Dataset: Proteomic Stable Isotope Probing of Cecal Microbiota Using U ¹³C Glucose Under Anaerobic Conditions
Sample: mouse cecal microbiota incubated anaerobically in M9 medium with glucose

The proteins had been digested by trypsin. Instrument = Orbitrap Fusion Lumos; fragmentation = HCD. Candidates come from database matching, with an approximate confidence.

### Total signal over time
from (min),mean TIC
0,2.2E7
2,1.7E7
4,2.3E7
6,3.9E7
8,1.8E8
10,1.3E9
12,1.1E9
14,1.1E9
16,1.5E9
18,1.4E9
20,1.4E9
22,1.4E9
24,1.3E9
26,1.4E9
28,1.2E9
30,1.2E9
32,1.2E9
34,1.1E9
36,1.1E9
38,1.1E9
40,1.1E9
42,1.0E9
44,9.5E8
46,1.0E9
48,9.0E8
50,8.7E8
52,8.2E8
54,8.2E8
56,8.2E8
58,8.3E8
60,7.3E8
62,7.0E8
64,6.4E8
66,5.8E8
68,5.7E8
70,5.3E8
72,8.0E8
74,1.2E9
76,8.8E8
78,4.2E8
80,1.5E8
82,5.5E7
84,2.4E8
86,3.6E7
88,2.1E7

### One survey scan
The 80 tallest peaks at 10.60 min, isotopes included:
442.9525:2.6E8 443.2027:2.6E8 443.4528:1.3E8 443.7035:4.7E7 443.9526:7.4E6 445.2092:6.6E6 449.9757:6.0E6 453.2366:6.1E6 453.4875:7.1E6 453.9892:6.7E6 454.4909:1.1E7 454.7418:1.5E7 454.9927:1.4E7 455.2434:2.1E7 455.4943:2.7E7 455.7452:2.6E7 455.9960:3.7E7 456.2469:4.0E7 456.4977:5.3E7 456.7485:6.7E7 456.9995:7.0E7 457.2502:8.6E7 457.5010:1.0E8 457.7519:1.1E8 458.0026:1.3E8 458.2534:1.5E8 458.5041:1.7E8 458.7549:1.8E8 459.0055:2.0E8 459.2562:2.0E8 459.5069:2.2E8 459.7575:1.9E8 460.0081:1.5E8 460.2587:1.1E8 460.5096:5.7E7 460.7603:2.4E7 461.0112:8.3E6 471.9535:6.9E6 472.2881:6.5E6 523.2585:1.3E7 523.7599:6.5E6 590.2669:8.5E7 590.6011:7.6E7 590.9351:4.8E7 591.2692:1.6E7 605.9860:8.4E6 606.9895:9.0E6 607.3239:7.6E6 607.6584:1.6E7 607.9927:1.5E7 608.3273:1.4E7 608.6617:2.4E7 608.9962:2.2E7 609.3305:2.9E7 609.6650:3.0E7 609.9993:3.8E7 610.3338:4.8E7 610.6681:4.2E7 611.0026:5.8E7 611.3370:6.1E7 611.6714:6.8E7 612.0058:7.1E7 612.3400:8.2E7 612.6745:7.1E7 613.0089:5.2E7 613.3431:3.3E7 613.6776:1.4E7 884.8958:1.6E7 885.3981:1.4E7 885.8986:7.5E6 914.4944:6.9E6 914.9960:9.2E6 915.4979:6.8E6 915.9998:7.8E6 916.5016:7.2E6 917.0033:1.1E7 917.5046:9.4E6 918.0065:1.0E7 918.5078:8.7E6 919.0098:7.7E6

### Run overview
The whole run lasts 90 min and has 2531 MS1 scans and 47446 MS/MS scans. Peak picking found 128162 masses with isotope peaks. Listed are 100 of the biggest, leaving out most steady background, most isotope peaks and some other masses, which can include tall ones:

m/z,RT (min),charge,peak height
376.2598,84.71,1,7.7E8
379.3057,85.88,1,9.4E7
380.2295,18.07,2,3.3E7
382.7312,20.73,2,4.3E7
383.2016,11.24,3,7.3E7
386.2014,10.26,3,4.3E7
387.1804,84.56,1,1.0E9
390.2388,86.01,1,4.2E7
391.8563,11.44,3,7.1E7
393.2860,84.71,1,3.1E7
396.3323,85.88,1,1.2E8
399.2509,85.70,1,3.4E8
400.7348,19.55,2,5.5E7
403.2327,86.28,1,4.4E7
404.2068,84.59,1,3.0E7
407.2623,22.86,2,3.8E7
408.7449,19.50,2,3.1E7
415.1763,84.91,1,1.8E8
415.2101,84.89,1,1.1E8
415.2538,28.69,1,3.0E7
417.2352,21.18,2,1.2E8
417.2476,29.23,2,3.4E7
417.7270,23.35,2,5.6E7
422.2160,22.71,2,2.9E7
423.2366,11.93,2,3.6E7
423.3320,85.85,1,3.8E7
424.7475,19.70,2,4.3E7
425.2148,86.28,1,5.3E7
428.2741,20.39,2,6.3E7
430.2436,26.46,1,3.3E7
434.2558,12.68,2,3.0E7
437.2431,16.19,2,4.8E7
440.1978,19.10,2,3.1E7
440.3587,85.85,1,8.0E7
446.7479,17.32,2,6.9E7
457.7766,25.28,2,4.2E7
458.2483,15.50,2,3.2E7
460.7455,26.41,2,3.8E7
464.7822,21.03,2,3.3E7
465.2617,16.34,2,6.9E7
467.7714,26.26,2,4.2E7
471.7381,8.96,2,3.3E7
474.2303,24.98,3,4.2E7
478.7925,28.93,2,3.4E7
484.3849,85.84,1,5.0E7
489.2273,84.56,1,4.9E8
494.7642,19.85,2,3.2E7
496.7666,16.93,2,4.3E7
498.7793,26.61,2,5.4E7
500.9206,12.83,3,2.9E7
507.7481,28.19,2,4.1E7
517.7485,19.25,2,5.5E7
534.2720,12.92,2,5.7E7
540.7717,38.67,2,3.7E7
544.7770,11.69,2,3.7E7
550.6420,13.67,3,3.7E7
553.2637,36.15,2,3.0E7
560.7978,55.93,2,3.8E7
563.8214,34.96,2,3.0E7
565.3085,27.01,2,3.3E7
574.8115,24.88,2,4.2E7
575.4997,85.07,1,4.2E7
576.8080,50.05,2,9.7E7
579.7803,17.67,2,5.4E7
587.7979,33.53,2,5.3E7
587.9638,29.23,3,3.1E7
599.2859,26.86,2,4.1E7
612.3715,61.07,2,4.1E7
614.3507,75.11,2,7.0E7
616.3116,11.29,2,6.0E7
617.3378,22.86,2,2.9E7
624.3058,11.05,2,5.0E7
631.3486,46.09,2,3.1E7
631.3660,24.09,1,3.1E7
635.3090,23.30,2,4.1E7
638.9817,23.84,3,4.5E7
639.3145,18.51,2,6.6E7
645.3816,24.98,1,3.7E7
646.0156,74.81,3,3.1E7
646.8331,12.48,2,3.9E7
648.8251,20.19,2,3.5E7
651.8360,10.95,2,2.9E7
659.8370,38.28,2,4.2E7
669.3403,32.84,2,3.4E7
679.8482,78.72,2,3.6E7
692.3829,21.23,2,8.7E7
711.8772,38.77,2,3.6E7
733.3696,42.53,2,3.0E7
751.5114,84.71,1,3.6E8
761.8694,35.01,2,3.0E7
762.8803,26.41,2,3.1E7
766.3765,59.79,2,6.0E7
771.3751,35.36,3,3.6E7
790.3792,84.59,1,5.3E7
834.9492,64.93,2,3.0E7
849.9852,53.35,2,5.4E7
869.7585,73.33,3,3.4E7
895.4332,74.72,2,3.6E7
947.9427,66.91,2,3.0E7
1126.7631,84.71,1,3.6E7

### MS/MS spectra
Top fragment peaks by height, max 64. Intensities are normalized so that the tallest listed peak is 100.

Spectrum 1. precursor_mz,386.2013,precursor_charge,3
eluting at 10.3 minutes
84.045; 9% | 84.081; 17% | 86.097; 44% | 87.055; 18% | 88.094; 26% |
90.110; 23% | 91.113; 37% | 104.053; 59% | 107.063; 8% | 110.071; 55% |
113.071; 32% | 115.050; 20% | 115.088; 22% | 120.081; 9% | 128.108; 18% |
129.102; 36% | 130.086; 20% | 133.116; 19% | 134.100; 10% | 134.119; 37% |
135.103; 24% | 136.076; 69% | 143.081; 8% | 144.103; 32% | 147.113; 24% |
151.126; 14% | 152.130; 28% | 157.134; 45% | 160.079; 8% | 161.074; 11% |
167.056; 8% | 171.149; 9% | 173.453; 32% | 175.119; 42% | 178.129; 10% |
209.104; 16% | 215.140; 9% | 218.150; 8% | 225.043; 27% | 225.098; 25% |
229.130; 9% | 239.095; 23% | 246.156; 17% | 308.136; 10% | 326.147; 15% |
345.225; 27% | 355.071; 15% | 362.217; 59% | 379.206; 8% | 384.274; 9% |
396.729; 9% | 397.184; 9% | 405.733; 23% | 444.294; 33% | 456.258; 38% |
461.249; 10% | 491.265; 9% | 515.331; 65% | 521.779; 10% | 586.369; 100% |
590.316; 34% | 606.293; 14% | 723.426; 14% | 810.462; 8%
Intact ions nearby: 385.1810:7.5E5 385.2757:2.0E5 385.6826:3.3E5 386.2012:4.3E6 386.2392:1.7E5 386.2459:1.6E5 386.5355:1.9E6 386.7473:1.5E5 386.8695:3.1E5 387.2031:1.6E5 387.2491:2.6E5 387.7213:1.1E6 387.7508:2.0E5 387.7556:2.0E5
Assigned peaks:
175.12  y1 +R
246.16  y2 +A
345.23  y3 +V
444.29  y4 +V
515.33  y5 +A
586.37  y6 +A
723.43  y7 +H
362.22  y7^2
810.46  y8 +S
405.73  y8^2
456.26  y9^2 +T
521.78  y10^2 +M
115.05  b2 +GG
229.13  y2-NH3
396.73  y8-H2O^2
87.06  a2
308.14  TSH-H2O internal
326.15  TSH internal
397.18  TSHA internal
104.05  imm M
110.07  imm H
Best hit: GGMTSHAAVVAR
Confidence: very high, 99%

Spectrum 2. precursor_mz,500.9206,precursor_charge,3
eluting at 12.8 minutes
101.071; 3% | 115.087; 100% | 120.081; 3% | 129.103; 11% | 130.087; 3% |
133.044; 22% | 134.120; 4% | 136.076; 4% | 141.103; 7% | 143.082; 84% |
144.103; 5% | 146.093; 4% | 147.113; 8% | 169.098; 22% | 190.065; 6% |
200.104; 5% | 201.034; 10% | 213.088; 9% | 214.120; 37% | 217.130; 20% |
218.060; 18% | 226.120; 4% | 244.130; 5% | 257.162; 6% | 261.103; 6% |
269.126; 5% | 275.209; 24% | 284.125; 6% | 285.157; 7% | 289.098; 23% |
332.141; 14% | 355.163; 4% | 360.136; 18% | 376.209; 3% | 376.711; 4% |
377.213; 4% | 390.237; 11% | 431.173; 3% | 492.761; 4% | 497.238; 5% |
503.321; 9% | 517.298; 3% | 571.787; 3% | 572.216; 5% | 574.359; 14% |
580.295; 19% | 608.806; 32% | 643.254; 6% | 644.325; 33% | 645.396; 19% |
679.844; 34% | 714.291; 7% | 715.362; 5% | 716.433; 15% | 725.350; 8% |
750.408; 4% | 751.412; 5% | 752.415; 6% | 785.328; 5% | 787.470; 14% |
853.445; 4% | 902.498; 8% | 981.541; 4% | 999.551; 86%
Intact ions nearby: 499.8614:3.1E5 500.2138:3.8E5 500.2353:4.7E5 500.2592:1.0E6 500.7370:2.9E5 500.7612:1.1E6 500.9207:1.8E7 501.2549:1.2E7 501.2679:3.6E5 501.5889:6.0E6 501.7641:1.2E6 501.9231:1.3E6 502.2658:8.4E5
Assigned peaks:
147.11  y1 +K
275.21  y2 +K
390.24  y3 +D
503.32  y4 +I
574.36  y5 +A
645.40  y6 +A
716.43  y7 +A
787.47  y8 +A
902.50  y9 +D
999.55  y10 +P
580.30  y11^2 +C[+57.0215]
608.81  y12^2 +G
644.33  y13^2 +A
679.84  y14^2 +A
715.36  y15^2 +A
143.08  b2 +AA
214.12  b3 +A
285.16  b4 +A
714.29  b8
785.33  b9 +A
129.10  y1-H2O
130.09  y1-NH3
981.54  y10-H2O
571.79  y11-NH3^2
115.09  a2
257.16  a4
190.07  GC[+57.0215]-CO internal
200.10  AAG internal
213.09  PD internal
218.06  GC[+57.0215] internal
244.13  DK internal
284.13  PDA internal
289.10  AGC[+57.0215] internal
355.16  PDAA internal
360.14  AAGC[+57.0215] internal
497.24  PDAAAA internal
133.04  imm C(cam)
Best hit: AAAAGC[+57.0215]PDAAAAIDKK
Confidence: very high, 99%

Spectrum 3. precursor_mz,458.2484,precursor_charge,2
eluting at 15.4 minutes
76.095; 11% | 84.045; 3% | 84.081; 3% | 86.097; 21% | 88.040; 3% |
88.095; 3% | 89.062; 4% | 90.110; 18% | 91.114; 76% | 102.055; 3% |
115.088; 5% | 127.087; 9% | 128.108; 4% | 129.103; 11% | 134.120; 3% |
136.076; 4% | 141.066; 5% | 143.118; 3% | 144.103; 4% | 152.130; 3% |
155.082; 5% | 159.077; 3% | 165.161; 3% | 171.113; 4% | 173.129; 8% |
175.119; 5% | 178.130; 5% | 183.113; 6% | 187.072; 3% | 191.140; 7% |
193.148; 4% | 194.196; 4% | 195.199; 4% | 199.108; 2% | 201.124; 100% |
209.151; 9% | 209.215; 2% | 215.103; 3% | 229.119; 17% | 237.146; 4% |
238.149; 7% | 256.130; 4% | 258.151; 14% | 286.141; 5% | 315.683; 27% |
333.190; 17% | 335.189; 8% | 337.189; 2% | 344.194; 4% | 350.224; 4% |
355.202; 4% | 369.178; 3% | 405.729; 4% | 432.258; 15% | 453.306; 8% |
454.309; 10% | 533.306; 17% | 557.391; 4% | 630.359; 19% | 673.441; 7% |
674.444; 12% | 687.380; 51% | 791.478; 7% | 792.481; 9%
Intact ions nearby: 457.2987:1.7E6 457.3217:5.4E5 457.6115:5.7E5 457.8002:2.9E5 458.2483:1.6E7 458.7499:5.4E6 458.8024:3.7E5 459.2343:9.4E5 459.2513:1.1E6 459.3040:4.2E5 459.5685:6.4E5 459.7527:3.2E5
Assigned peaks:
175.12  y1 +R
333.19  y3 +SA
432.26  y4 +V
533.31  y5 +T
630.36  y6 +P
315.68  y6^2
687.38  y7 +G
344.19  y7^2
229.12  b2 +DL
286.14  b3 +G
258.15  y5-H2O^2
335.19  y7-H2O^2
88.04  a1
201.12  a2
127.09  GP-CO internal
141.07  SA-H2O internal
143.12  LG-CO internal
155.08  GP internal
159.08  SA internal
171.11  LG internal
199.11  PT internal
256.13  GPT internal
86.10  imm L/I
Best hit: DLGPTVSAR
Confidence: very high, 99%

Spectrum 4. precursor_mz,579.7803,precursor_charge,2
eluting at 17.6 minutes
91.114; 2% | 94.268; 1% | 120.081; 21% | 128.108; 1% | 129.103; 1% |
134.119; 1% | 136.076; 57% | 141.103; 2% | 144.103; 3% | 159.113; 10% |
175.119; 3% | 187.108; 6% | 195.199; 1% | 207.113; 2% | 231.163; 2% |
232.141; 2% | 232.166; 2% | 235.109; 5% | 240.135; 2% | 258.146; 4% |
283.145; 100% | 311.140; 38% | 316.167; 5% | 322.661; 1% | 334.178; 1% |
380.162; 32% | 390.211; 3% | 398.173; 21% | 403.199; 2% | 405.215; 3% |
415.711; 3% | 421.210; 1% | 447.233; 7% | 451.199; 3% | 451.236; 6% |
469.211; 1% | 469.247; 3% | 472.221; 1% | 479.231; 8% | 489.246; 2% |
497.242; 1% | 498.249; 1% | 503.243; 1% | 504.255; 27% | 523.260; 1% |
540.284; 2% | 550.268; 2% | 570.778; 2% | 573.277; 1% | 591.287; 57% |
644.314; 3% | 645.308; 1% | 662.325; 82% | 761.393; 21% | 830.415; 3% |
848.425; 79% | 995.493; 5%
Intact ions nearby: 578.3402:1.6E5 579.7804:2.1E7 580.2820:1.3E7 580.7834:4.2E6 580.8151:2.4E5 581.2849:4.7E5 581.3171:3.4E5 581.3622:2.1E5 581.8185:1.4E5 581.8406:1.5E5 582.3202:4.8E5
Assigned peaks:
175.12  y1 +R
232.14  y2 +G
390.21  y4 +GT
447.23  y5 +G
504.26  y6 +G
591.29  y7 +S
662.33  y8 +A
761.39  y9 +V
848.43  y10 +S
995.49  y11 +F
498.25  y11^2
311.14  b2 +YF
398.17  b3 +S
497.24  b4 +V
316.17  y3-NH3
573.28  y7-H2O
644.31  y8-H2O
322.66  y8-H2O^2
830.42  y10-H2O
415.71  y10-H2O^2
489.25  y11-H2O^2
380.16  b3-H2O
479.23  b4-H2O
550.27  b5-H2O
283.15  a2
469.25  a4
570.78  p-H2O^2
159.11  SV-CO internal
187.11  SV internal
207.11  FS-CO internal
235.11  FS internal
240.14  SVA-H2O internal
258.15  SVA internal
334.18  FSV internal
405.22  FSVA internal
120.08  imm F
136.08  imm Y
Best hit: YFSVASGGGTGR
Confidence: very high, 99%

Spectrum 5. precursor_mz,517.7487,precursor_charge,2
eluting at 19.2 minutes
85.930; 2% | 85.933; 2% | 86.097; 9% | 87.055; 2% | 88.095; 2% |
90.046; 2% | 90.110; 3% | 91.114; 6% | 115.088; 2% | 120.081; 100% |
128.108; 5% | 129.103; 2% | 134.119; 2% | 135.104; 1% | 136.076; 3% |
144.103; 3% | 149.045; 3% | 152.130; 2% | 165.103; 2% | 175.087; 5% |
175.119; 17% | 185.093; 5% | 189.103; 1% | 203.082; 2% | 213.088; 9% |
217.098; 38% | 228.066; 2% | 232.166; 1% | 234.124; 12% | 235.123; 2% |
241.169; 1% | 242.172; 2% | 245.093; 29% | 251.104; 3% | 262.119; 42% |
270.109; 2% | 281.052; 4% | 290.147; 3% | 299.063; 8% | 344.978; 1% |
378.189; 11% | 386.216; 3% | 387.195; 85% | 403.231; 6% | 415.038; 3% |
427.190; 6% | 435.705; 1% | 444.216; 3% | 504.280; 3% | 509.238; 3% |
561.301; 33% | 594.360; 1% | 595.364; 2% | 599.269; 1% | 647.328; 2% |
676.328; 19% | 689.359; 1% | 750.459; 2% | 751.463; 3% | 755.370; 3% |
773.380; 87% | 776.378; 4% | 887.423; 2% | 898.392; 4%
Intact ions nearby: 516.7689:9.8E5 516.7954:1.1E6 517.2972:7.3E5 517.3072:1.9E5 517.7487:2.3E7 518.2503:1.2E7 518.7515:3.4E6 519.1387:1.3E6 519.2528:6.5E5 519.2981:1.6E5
Assigned peaks:
175.12  y1 +R
290.15  y2 +D
403.23  y3 +L
504.28  y4 +T
561.30  y5 +G
676.33  y6 +D
773.38  y7 +P
387.20  y7^2
887.42  y8 +N
444.22  y8^2
262.12  b2 +FN
755.37  y7-H2O
378.19  y7-H2O^2
435.71  y8-NH3^2
245.09  b2-NH3
234.12  a2
509.24  p-NH3^2
185.09  PD-CO internal
213.09  PD internal
270.11  PDG internal
599.27  PDGTLD internal
86.10  imm L/I
87.06  imm N
120.08  imm F
Best hit: FNPDGTLDR
Confidence: very high, 99%

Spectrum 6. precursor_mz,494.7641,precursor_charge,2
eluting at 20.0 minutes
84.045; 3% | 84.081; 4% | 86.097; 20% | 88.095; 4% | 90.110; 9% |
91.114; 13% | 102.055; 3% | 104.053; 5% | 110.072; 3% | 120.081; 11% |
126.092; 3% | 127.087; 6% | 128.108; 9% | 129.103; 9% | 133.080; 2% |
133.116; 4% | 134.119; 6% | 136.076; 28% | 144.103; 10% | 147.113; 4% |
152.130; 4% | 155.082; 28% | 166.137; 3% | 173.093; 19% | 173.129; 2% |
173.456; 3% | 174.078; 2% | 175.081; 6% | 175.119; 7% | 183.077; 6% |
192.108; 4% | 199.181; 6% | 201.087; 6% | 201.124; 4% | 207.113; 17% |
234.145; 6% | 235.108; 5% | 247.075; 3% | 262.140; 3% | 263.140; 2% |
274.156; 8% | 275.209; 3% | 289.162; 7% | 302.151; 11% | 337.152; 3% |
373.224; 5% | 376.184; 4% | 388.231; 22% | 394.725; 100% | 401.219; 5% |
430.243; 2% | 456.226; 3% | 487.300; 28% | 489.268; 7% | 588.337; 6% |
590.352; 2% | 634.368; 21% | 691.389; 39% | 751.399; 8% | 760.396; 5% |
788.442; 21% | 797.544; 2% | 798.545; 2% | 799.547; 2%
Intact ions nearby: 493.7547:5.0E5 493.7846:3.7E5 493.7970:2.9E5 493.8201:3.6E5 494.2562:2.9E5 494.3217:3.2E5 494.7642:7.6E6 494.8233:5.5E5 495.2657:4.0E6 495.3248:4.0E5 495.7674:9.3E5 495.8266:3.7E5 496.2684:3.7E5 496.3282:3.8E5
Assigned peaks:
175.12  y1 +R
289.16  y2 +N
388.23  y3 +V
487.30  y4 +V
634.37  y5 +F
691.39  y6 +G
788.44  y7 +P
394.73  y7^2
430.24  y8^2 +A
201.09  b2 +EA
183.08  b2-H2O
337.15  b4-H2O
102.06  a1
173.09  a2
127.09  PG-CO internal
155.08  PG internal
302.15  PGF internal
401.22  PGFV internal
84.05  imm E-H2O
120.08  imm F
Best hit: EAPGFVVNR
Confidence: very high, 99%

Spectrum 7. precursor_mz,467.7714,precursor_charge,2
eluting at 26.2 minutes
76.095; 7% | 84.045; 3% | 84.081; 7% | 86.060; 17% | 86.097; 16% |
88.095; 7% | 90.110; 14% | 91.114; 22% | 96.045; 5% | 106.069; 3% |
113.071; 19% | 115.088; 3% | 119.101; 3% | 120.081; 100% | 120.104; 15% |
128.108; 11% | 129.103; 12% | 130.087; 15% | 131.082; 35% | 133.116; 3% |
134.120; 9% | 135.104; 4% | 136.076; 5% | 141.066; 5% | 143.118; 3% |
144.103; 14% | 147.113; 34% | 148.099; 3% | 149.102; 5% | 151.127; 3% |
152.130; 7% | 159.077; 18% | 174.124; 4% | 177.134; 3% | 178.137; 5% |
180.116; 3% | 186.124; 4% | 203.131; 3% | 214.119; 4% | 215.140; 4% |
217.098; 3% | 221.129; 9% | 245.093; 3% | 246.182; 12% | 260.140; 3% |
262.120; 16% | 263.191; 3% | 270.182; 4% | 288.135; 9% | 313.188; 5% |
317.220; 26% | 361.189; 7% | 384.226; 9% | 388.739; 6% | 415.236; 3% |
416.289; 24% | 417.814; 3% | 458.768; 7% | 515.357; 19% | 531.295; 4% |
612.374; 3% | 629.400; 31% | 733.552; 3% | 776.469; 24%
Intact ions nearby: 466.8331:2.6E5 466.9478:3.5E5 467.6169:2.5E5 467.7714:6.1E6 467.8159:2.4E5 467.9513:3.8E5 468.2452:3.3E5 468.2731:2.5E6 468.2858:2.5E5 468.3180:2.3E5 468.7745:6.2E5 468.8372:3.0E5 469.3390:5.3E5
Assigned peaks:
147.11  y1 +K
246.18  y2 +V
317.22  y3 +A
416.29  y4 +V
515.36  y5 +V
629.40  y6 +N
776.47  y7 +F
388.74  y7^2
159.08  b2 +GT
129.10  y1-H2O
130.09  y1-NH3
612.37  y6-NH3
141.07  b2-H2O
288.14  b3-H2O
131.08  a2
458.77  p-H2O^2
186.12  NV-CO internal
214.12  NV internal
262.12  FN internal
270.18  VVA internal
313.19  NVV internal
361.19  FNV internal
384.23  NVVA internal
84.08  imm K-NH3
120.08  imm F
Best hit: GTFNVVAVK
Confidence: very high, 99%

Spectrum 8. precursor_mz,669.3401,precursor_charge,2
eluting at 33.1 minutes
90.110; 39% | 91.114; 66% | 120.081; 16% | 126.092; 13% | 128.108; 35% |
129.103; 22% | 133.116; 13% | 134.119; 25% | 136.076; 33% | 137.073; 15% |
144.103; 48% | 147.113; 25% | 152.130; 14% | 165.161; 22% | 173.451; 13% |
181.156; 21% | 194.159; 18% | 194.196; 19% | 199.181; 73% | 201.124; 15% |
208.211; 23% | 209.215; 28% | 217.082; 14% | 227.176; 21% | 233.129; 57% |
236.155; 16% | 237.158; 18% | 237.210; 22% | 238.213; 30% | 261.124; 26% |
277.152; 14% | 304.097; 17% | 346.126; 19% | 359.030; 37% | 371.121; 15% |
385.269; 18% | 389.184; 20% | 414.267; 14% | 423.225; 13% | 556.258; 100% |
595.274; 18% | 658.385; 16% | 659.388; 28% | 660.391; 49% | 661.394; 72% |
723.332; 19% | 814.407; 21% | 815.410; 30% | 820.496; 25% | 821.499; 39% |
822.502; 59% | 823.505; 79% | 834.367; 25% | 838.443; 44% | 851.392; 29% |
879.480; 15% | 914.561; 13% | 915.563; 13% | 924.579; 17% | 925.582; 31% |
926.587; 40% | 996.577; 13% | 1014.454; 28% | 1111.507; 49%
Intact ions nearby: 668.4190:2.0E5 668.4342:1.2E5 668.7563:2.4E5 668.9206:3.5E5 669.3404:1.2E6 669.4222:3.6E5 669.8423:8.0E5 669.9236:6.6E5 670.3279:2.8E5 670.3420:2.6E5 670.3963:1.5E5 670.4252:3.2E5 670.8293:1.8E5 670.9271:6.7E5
Assigned peaks:
147.11  y1 +K
423.23  y3 +FE
595.27  y5 +GD
723.33  y6 +Q
851.39  y7 +Q
1014.45  y8 +Y
1111.51  y9 +P
556.26  y9^2
227.18  b2 +IL
129.10  y1-H2O
834.37  y7-NH3
199.18  a2
389.18  PYQ internal
120.08  imm F
136.08  imm Y
Best hit: ILPYQQGDFEK
Confidence: very high, 99%

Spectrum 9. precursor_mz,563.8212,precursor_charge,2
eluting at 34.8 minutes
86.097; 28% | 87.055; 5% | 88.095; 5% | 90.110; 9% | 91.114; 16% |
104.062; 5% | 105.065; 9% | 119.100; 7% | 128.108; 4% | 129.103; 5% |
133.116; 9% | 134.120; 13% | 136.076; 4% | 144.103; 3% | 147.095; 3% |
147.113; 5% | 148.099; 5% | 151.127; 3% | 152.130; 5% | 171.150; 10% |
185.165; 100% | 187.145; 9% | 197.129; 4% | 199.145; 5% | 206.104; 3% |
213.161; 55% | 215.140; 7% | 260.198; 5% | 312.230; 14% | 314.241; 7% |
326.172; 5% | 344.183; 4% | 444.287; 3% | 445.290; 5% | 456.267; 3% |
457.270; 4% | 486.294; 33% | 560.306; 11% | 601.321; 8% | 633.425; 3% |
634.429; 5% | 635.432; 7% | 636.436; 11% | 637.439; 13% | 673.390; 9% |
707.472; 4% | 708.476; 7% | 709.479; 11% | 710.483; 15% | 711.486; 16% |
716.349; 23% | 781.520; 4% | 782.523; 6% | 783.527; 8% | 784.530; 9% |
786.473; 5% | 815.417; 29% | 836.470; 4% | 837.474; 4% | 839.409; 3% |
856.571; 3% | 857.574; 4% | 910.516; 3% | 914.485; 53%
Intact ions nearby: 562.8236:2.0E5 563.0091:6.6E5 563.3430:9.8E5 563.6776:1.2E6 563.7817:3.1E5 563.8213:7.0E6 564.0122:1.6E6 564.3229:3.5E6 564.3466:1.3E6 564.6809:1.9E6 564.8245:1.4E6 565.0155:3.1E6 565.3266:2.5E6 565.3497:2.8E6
Assigned peaks:
147.11  y1 +K
260.20  y2 +L
486.29  y4 +PE
601.32  y5 +D
716.35  y6 +D
815.42  y7 +V
914.49  y8 +V
213.16  b2 +VI
312.23  b3 +V
129.10  y1-H2O
185.17  a2
171.15  VV-CO internal
199.15  VV internal
86.10  imm L/I
Best hit: VIVVDDPELK
Confidence: very high, 99%

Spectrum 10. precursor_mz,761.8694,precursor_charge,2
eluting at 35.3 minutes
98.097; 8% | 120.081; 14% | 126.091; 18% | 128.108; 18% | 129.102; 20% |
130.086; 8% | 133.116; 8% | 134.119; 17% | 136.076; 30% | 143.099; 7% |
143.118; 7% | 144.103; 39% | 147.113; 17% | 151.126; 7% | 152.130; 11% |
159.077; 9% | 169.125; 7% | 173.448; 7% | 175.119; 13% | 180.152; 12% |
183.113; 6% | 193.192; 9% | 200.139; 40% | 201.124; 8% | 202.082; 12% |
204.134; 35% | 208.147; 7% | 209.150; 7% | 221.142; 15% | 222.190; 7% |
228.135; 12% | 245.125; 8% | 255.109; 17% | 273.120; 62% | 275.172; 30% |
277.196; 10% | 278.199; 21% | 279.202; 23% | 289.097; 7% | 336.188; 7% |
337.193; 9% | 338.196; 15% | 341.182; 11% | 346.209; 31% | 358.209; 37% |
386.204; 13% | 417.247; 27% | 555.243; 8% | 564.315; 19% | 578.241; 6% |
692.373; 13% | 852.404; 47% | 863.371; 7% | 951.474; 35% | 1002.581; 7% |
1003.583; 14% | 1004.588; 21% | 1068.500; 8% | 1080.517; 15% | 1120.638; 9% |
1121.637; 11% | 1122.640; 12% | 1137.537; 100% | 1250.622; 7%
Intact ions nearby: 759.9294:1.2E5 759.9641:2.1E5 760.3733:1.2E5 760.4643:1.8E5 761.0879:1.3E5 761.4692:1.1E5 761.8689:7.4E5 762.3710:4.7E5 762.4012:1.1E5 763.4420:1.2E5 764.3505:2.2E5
Assigned peaks:
147.11  y1 +K
204.13  y2 +G
275.17  y3 +A
346.21  y4 +A
417.25  y5 +A
564.32  y6 +F
692.37  y7 +Q
852.40  y8 +C[+57.0215]
951.47  y9 +V
1080.52  y10 +E
1137.54  y11 +G
1250.62  y12 +I
159.08  b2 +AS
273.12  b3 +N
386.20  b4 +I
129.10  y1-H2O
130.09  y1-NH3
255.11  b3-H2O
555.24  b6-NH3
245.13  a3
358.21  a4
200.14  NI-CO internal
202.08  SN internal
228.14  NI internal
289.10  C[+57.0215]Q internal
120.08  imm F
Best hit: ASNIGEVC[+57.0215]QFAAAGK
Confidence: very high, 99%

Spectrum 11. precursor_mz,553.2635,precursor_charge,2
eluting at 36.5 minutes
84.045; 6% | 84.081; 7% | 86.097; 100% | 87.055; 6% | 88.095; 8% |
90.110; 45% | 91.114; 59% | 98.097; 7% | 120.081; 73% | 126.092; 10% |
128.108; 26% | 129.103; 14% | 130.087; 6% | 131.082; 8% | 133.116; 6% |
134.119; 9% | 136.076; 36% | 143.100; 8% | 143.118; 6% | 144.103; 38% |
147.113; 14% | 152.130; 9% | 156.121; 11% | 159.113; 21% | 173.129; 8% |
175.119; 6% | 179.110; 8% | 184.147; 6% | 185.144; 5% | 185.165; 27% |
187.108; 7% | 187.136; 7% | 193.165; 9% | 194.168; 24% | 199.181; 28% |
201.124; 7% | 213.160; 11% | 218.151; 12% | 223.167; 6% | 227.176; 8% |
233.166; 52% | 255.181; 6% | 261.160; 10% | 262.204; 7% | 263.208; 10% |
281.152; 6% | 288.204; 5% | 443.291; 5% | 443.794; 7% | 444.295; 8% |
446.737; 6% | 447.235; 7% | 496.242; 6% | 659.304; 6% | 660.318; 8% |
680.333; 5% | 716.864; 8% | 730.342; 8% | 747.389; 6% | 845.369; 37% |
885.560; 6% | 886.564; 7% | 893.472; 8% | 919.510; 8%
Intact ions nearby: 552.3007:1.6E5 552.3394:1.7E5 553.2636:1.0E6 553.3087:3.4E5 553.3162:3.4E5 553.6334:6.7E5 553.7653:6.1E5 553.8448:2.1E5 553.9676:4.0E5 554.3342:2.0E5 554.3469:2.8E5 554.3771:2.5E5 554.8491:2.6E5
Assigned peaks:
147.11  y1 +K
218.15  y2 +A
496.24  y4 +YD
659.30  y5 +Y
730.34  y6 +A
845.37  y7 +D
261.16  b2 +FL
129.10  y1-H2O
130.09  y1-NH3
201.12  y2-NH3
233.17  a2
84.08  imm K-NH3
86.10  imm L/I
120.08  imm F
136.08  imm Y
Best hit: FLDAYYDAK
Confidence: very high, 99%

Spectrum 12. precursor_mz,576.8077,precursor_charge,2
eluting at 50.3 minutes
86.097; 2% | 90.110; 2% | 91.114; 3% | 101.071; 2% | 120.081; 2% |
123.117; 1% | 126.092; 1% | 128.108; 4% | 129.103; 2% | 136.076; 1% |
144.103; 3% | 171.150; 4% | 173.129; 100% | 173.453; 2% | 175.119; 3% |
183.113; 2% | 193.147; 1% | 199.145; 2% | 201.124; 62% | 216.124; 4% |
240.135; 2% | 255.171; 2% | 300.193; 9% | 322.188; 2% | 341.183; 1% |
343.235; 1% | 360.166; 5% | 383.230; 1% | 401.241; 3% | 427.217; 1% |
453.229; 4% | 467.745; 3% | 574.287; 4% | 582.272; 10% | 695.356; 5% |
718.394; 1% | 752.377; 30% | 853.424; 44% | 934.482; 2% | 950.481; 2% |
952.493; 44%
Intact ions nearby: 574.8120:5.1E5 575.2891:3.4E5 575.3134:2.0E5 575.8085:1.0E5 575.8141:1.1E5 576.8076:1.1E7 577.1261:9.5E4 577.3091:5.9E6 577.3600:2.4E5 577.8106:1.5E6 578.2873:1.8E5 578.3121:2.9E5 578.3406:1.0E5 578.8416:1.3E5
Assigned peaks:
175.12  y1 +R
322.19  y2 +F
453.23  y3 +M
582.27  y4 +E
695.36  y5 +I
752.38  y6 +G
853.42  y7 +T
427.22  y7^2
952.49  y8 +V
201.12  b2 +TV
300.19  b3 +V
401.24  b4 +T
934.48  y8-H2O
467.75  y8-H2O^2
183.11  b2-H2O
383.23  b4-H2O
173.13  a2
171.15  VV-CO internal
199.15  VV internal
86.10  imm L/I
120.08  imm F
Best hit: TVVTGIEMFR
Confidence: very high, 99%

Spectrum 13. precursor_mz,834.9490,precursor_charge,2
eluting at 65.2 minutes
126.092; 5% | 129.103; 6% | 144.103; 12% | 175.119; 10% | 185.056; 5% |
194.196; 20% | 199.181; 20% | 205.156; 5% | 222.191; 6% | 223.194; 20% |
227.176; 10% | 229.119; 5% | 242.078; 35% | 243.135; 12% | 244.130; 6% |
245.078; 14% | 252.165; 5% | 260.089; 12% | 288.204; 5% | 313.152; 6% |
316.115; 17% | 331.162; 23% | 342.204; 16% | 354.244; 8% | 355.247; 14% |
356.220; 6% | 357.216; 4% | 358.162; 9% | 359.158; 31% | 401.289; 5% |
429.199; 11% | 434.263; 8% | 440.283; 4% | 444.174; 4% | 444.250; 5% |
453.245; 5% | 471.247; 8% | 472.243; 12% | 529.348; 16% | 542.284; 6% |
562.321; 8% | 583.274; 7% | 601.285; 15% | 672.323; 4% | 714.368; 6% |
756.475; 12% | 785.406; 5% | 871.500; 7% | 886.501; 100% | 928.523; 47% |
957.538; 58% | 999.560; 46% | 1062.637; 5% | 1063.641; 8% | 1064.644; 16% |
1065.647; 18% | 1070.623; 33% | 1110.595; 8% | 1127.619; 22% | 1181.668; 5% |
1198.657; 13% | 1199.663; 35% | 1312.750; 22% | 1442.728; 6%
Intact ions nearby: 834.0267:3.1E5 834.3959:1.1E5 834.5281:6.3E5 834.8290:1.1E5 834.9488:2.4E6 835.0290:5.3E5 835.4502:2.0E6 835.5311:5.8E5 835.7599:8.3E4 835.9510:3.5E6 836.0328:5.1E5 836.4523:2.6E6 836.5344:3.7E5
Assigned peaks:
175.12  y1 +R
288.20  y2 +L
401.29  y3 +L
529.35  y5 +GA
756.48  y7 +NI
871.50  y8 +D
928.52  y9 +G
999.56  y10 +A
1127.62  y11 +Q
1198.66  y12 +A
1442.73  y14 +DE
227.18  b2 +LL
342.20  b3 +D
471.25  b4 +E
542.28  b5 +A
1110.60  y11-NH3
199.18  a2
316.12  DEA internal
358.16  LDE internal
429.20  LDEA internal
444.17  DEAQ internal
Best hit: LLDEAQAGDNIGALLR
Confidence: very high, 99%

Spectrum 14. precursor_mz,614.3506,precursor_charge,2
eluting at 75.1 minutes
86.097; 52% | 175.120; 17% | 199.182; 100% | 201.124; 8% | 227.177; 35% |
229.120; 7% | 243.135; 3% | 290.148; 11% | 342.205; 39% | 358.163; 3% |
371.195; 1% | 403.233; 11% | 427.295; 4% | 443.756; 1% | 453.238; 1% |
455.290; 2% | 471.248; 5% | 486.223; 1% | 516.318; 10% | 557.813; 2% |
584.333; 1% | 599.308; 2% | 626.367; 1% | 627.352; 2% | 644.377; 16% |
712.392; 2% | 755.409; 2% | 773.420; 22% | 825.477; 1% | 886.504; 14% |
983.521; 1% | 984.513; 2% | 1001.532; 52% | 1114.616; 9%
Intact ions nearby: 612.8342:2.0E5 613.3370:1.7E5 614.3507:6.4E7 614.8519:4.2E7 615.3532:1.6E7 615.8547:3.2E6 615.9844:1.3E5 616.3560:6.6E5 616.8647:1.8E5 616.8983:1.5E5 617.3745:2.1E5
Assigned peaks:
175.12  y1 +R
290.15  y2 +D
403.23  y3 +L
516.32  y4 +L
644.38  y5 +Q
773.42  y6 +E
886.50  y7 +L
443.76  y7^2
1001.53  y8 +D
1114.62  y9 +L
557.81  y9^2
227.18  b2 +IL
342.21  b3 +D
455.29  b4 +L
584.33  b5 +E
712.39  b6 +Q
825.48  b7 +L
626.37  y5-H2O
627.35  y5-NH3
755.41  y6-H2O
983.52  y8-H2O
984.51  y8-NH3
199.18  a2
427.30  a4
201.12  LD-CO internal
229.12  LD internal
243.14  LE internal
358.16  DLE internal
371.20  LEQ internal
471.25  LDLE internal
486.22  DLEQ internal
86.10  imm L/I
Best hit: ILDLEQLLDR
Confidence: very high, 99%

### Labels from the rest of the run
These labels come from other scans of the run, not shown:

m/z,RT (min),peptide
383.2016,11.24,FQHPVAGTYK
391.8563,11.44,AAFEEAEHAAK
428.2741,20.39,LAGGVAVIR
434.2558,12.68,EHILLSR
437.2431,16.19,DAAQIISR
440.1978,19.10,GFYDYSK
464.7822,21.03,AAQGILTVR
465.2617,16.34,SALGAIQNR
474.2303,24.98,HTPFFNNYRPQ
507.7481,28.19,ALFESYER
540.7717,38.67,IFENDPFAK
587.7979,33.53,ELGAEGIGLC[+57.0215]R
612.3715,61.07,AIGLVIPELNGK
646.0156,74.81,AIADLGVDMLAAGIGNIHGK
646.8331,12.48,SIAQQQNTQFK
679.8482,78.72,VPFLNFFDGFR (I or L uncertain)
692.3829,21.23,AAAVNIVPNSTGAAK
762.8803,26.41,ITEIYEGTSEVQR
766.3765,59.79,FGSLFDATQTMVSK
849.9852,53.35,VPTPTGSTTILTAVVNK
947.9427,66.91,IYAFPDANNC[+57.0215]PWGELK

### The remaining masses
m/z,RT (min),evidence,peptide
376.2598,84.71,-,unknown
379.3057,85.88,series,"likely an ethoxylated polymer, in a series with steps of C2H4O"
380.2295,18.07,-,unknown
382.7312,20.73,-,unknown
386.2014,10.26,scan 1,GGMTSHAAVVAR
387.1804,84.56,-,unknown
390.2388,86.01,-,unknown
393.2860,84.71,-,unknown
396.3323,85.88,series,"likely an ethoxylated polymer, in a series with steps of C2H4O"
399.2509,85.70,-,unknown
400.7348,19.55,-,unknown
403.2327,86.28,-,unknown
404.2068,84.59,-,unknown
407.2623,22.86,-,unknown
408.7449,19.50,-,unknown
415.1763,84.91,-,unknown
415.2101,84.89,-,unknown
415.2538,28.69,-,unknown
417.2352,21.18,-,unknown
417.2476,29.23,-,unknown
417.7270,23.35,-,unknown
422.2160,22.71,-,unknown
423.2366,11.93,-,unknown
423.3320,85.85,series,"likely an ethoxylated polymer, in a series with steps of C2H4O"
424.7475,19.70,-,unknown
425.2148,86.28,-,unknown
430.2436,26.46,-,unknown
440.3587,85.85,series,"likely an ethoxylated polymer, in a series with steps of C2H4O"
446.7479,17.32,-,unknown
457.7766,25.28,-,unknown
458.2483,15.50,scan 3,DLGPTVSAR
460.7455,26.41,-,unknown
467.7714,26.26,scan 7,GTFNVVAVK
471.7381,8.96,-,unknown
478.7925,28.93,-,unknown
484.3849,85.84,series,"likely an ethoxylated polymer, in a series with steps of C2H4O"
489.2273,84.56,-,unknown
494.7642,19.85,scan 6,EAPGFVVNR
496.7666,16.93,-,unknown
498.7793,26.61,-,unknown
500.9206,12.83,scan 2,AAAAGC[+57.0215]PDAAAAIDKK
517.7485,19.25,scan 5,FNPDGTLDR
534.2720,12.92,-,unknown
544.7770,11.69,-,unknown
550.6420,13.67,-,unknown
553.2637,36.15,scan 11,FLDAYYDAK
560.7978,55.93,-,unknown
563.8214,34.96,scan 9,VIVVDDPELK
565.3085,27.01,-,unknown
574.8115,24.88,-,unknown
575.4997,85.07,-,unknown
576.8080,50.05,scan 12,TVVTGIEMFR
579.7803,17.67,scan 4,YFSVASGGGTGR
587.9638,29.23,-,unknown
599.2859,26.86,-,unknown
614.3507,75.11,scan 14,ILDLEQLLDR
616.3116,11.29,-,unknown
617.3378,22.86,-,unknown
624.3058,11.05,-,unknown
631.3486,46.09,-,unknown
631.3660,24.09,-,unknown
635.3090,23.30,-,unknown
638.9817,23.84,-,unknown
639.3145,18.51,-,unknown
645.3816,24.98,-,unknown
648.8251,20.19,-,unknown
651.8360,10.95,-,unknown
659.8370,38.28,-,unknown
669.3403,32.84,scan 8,ILPYQQGDFEK
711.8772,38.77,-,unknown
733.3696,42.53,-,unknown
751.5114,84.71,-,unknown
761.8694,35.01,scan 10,ASNIGEVC[+57.0215]QFAAAGK
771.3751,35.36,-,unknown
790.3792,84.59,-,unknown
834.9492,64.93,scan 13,LLDEAQAGDNIGALLR
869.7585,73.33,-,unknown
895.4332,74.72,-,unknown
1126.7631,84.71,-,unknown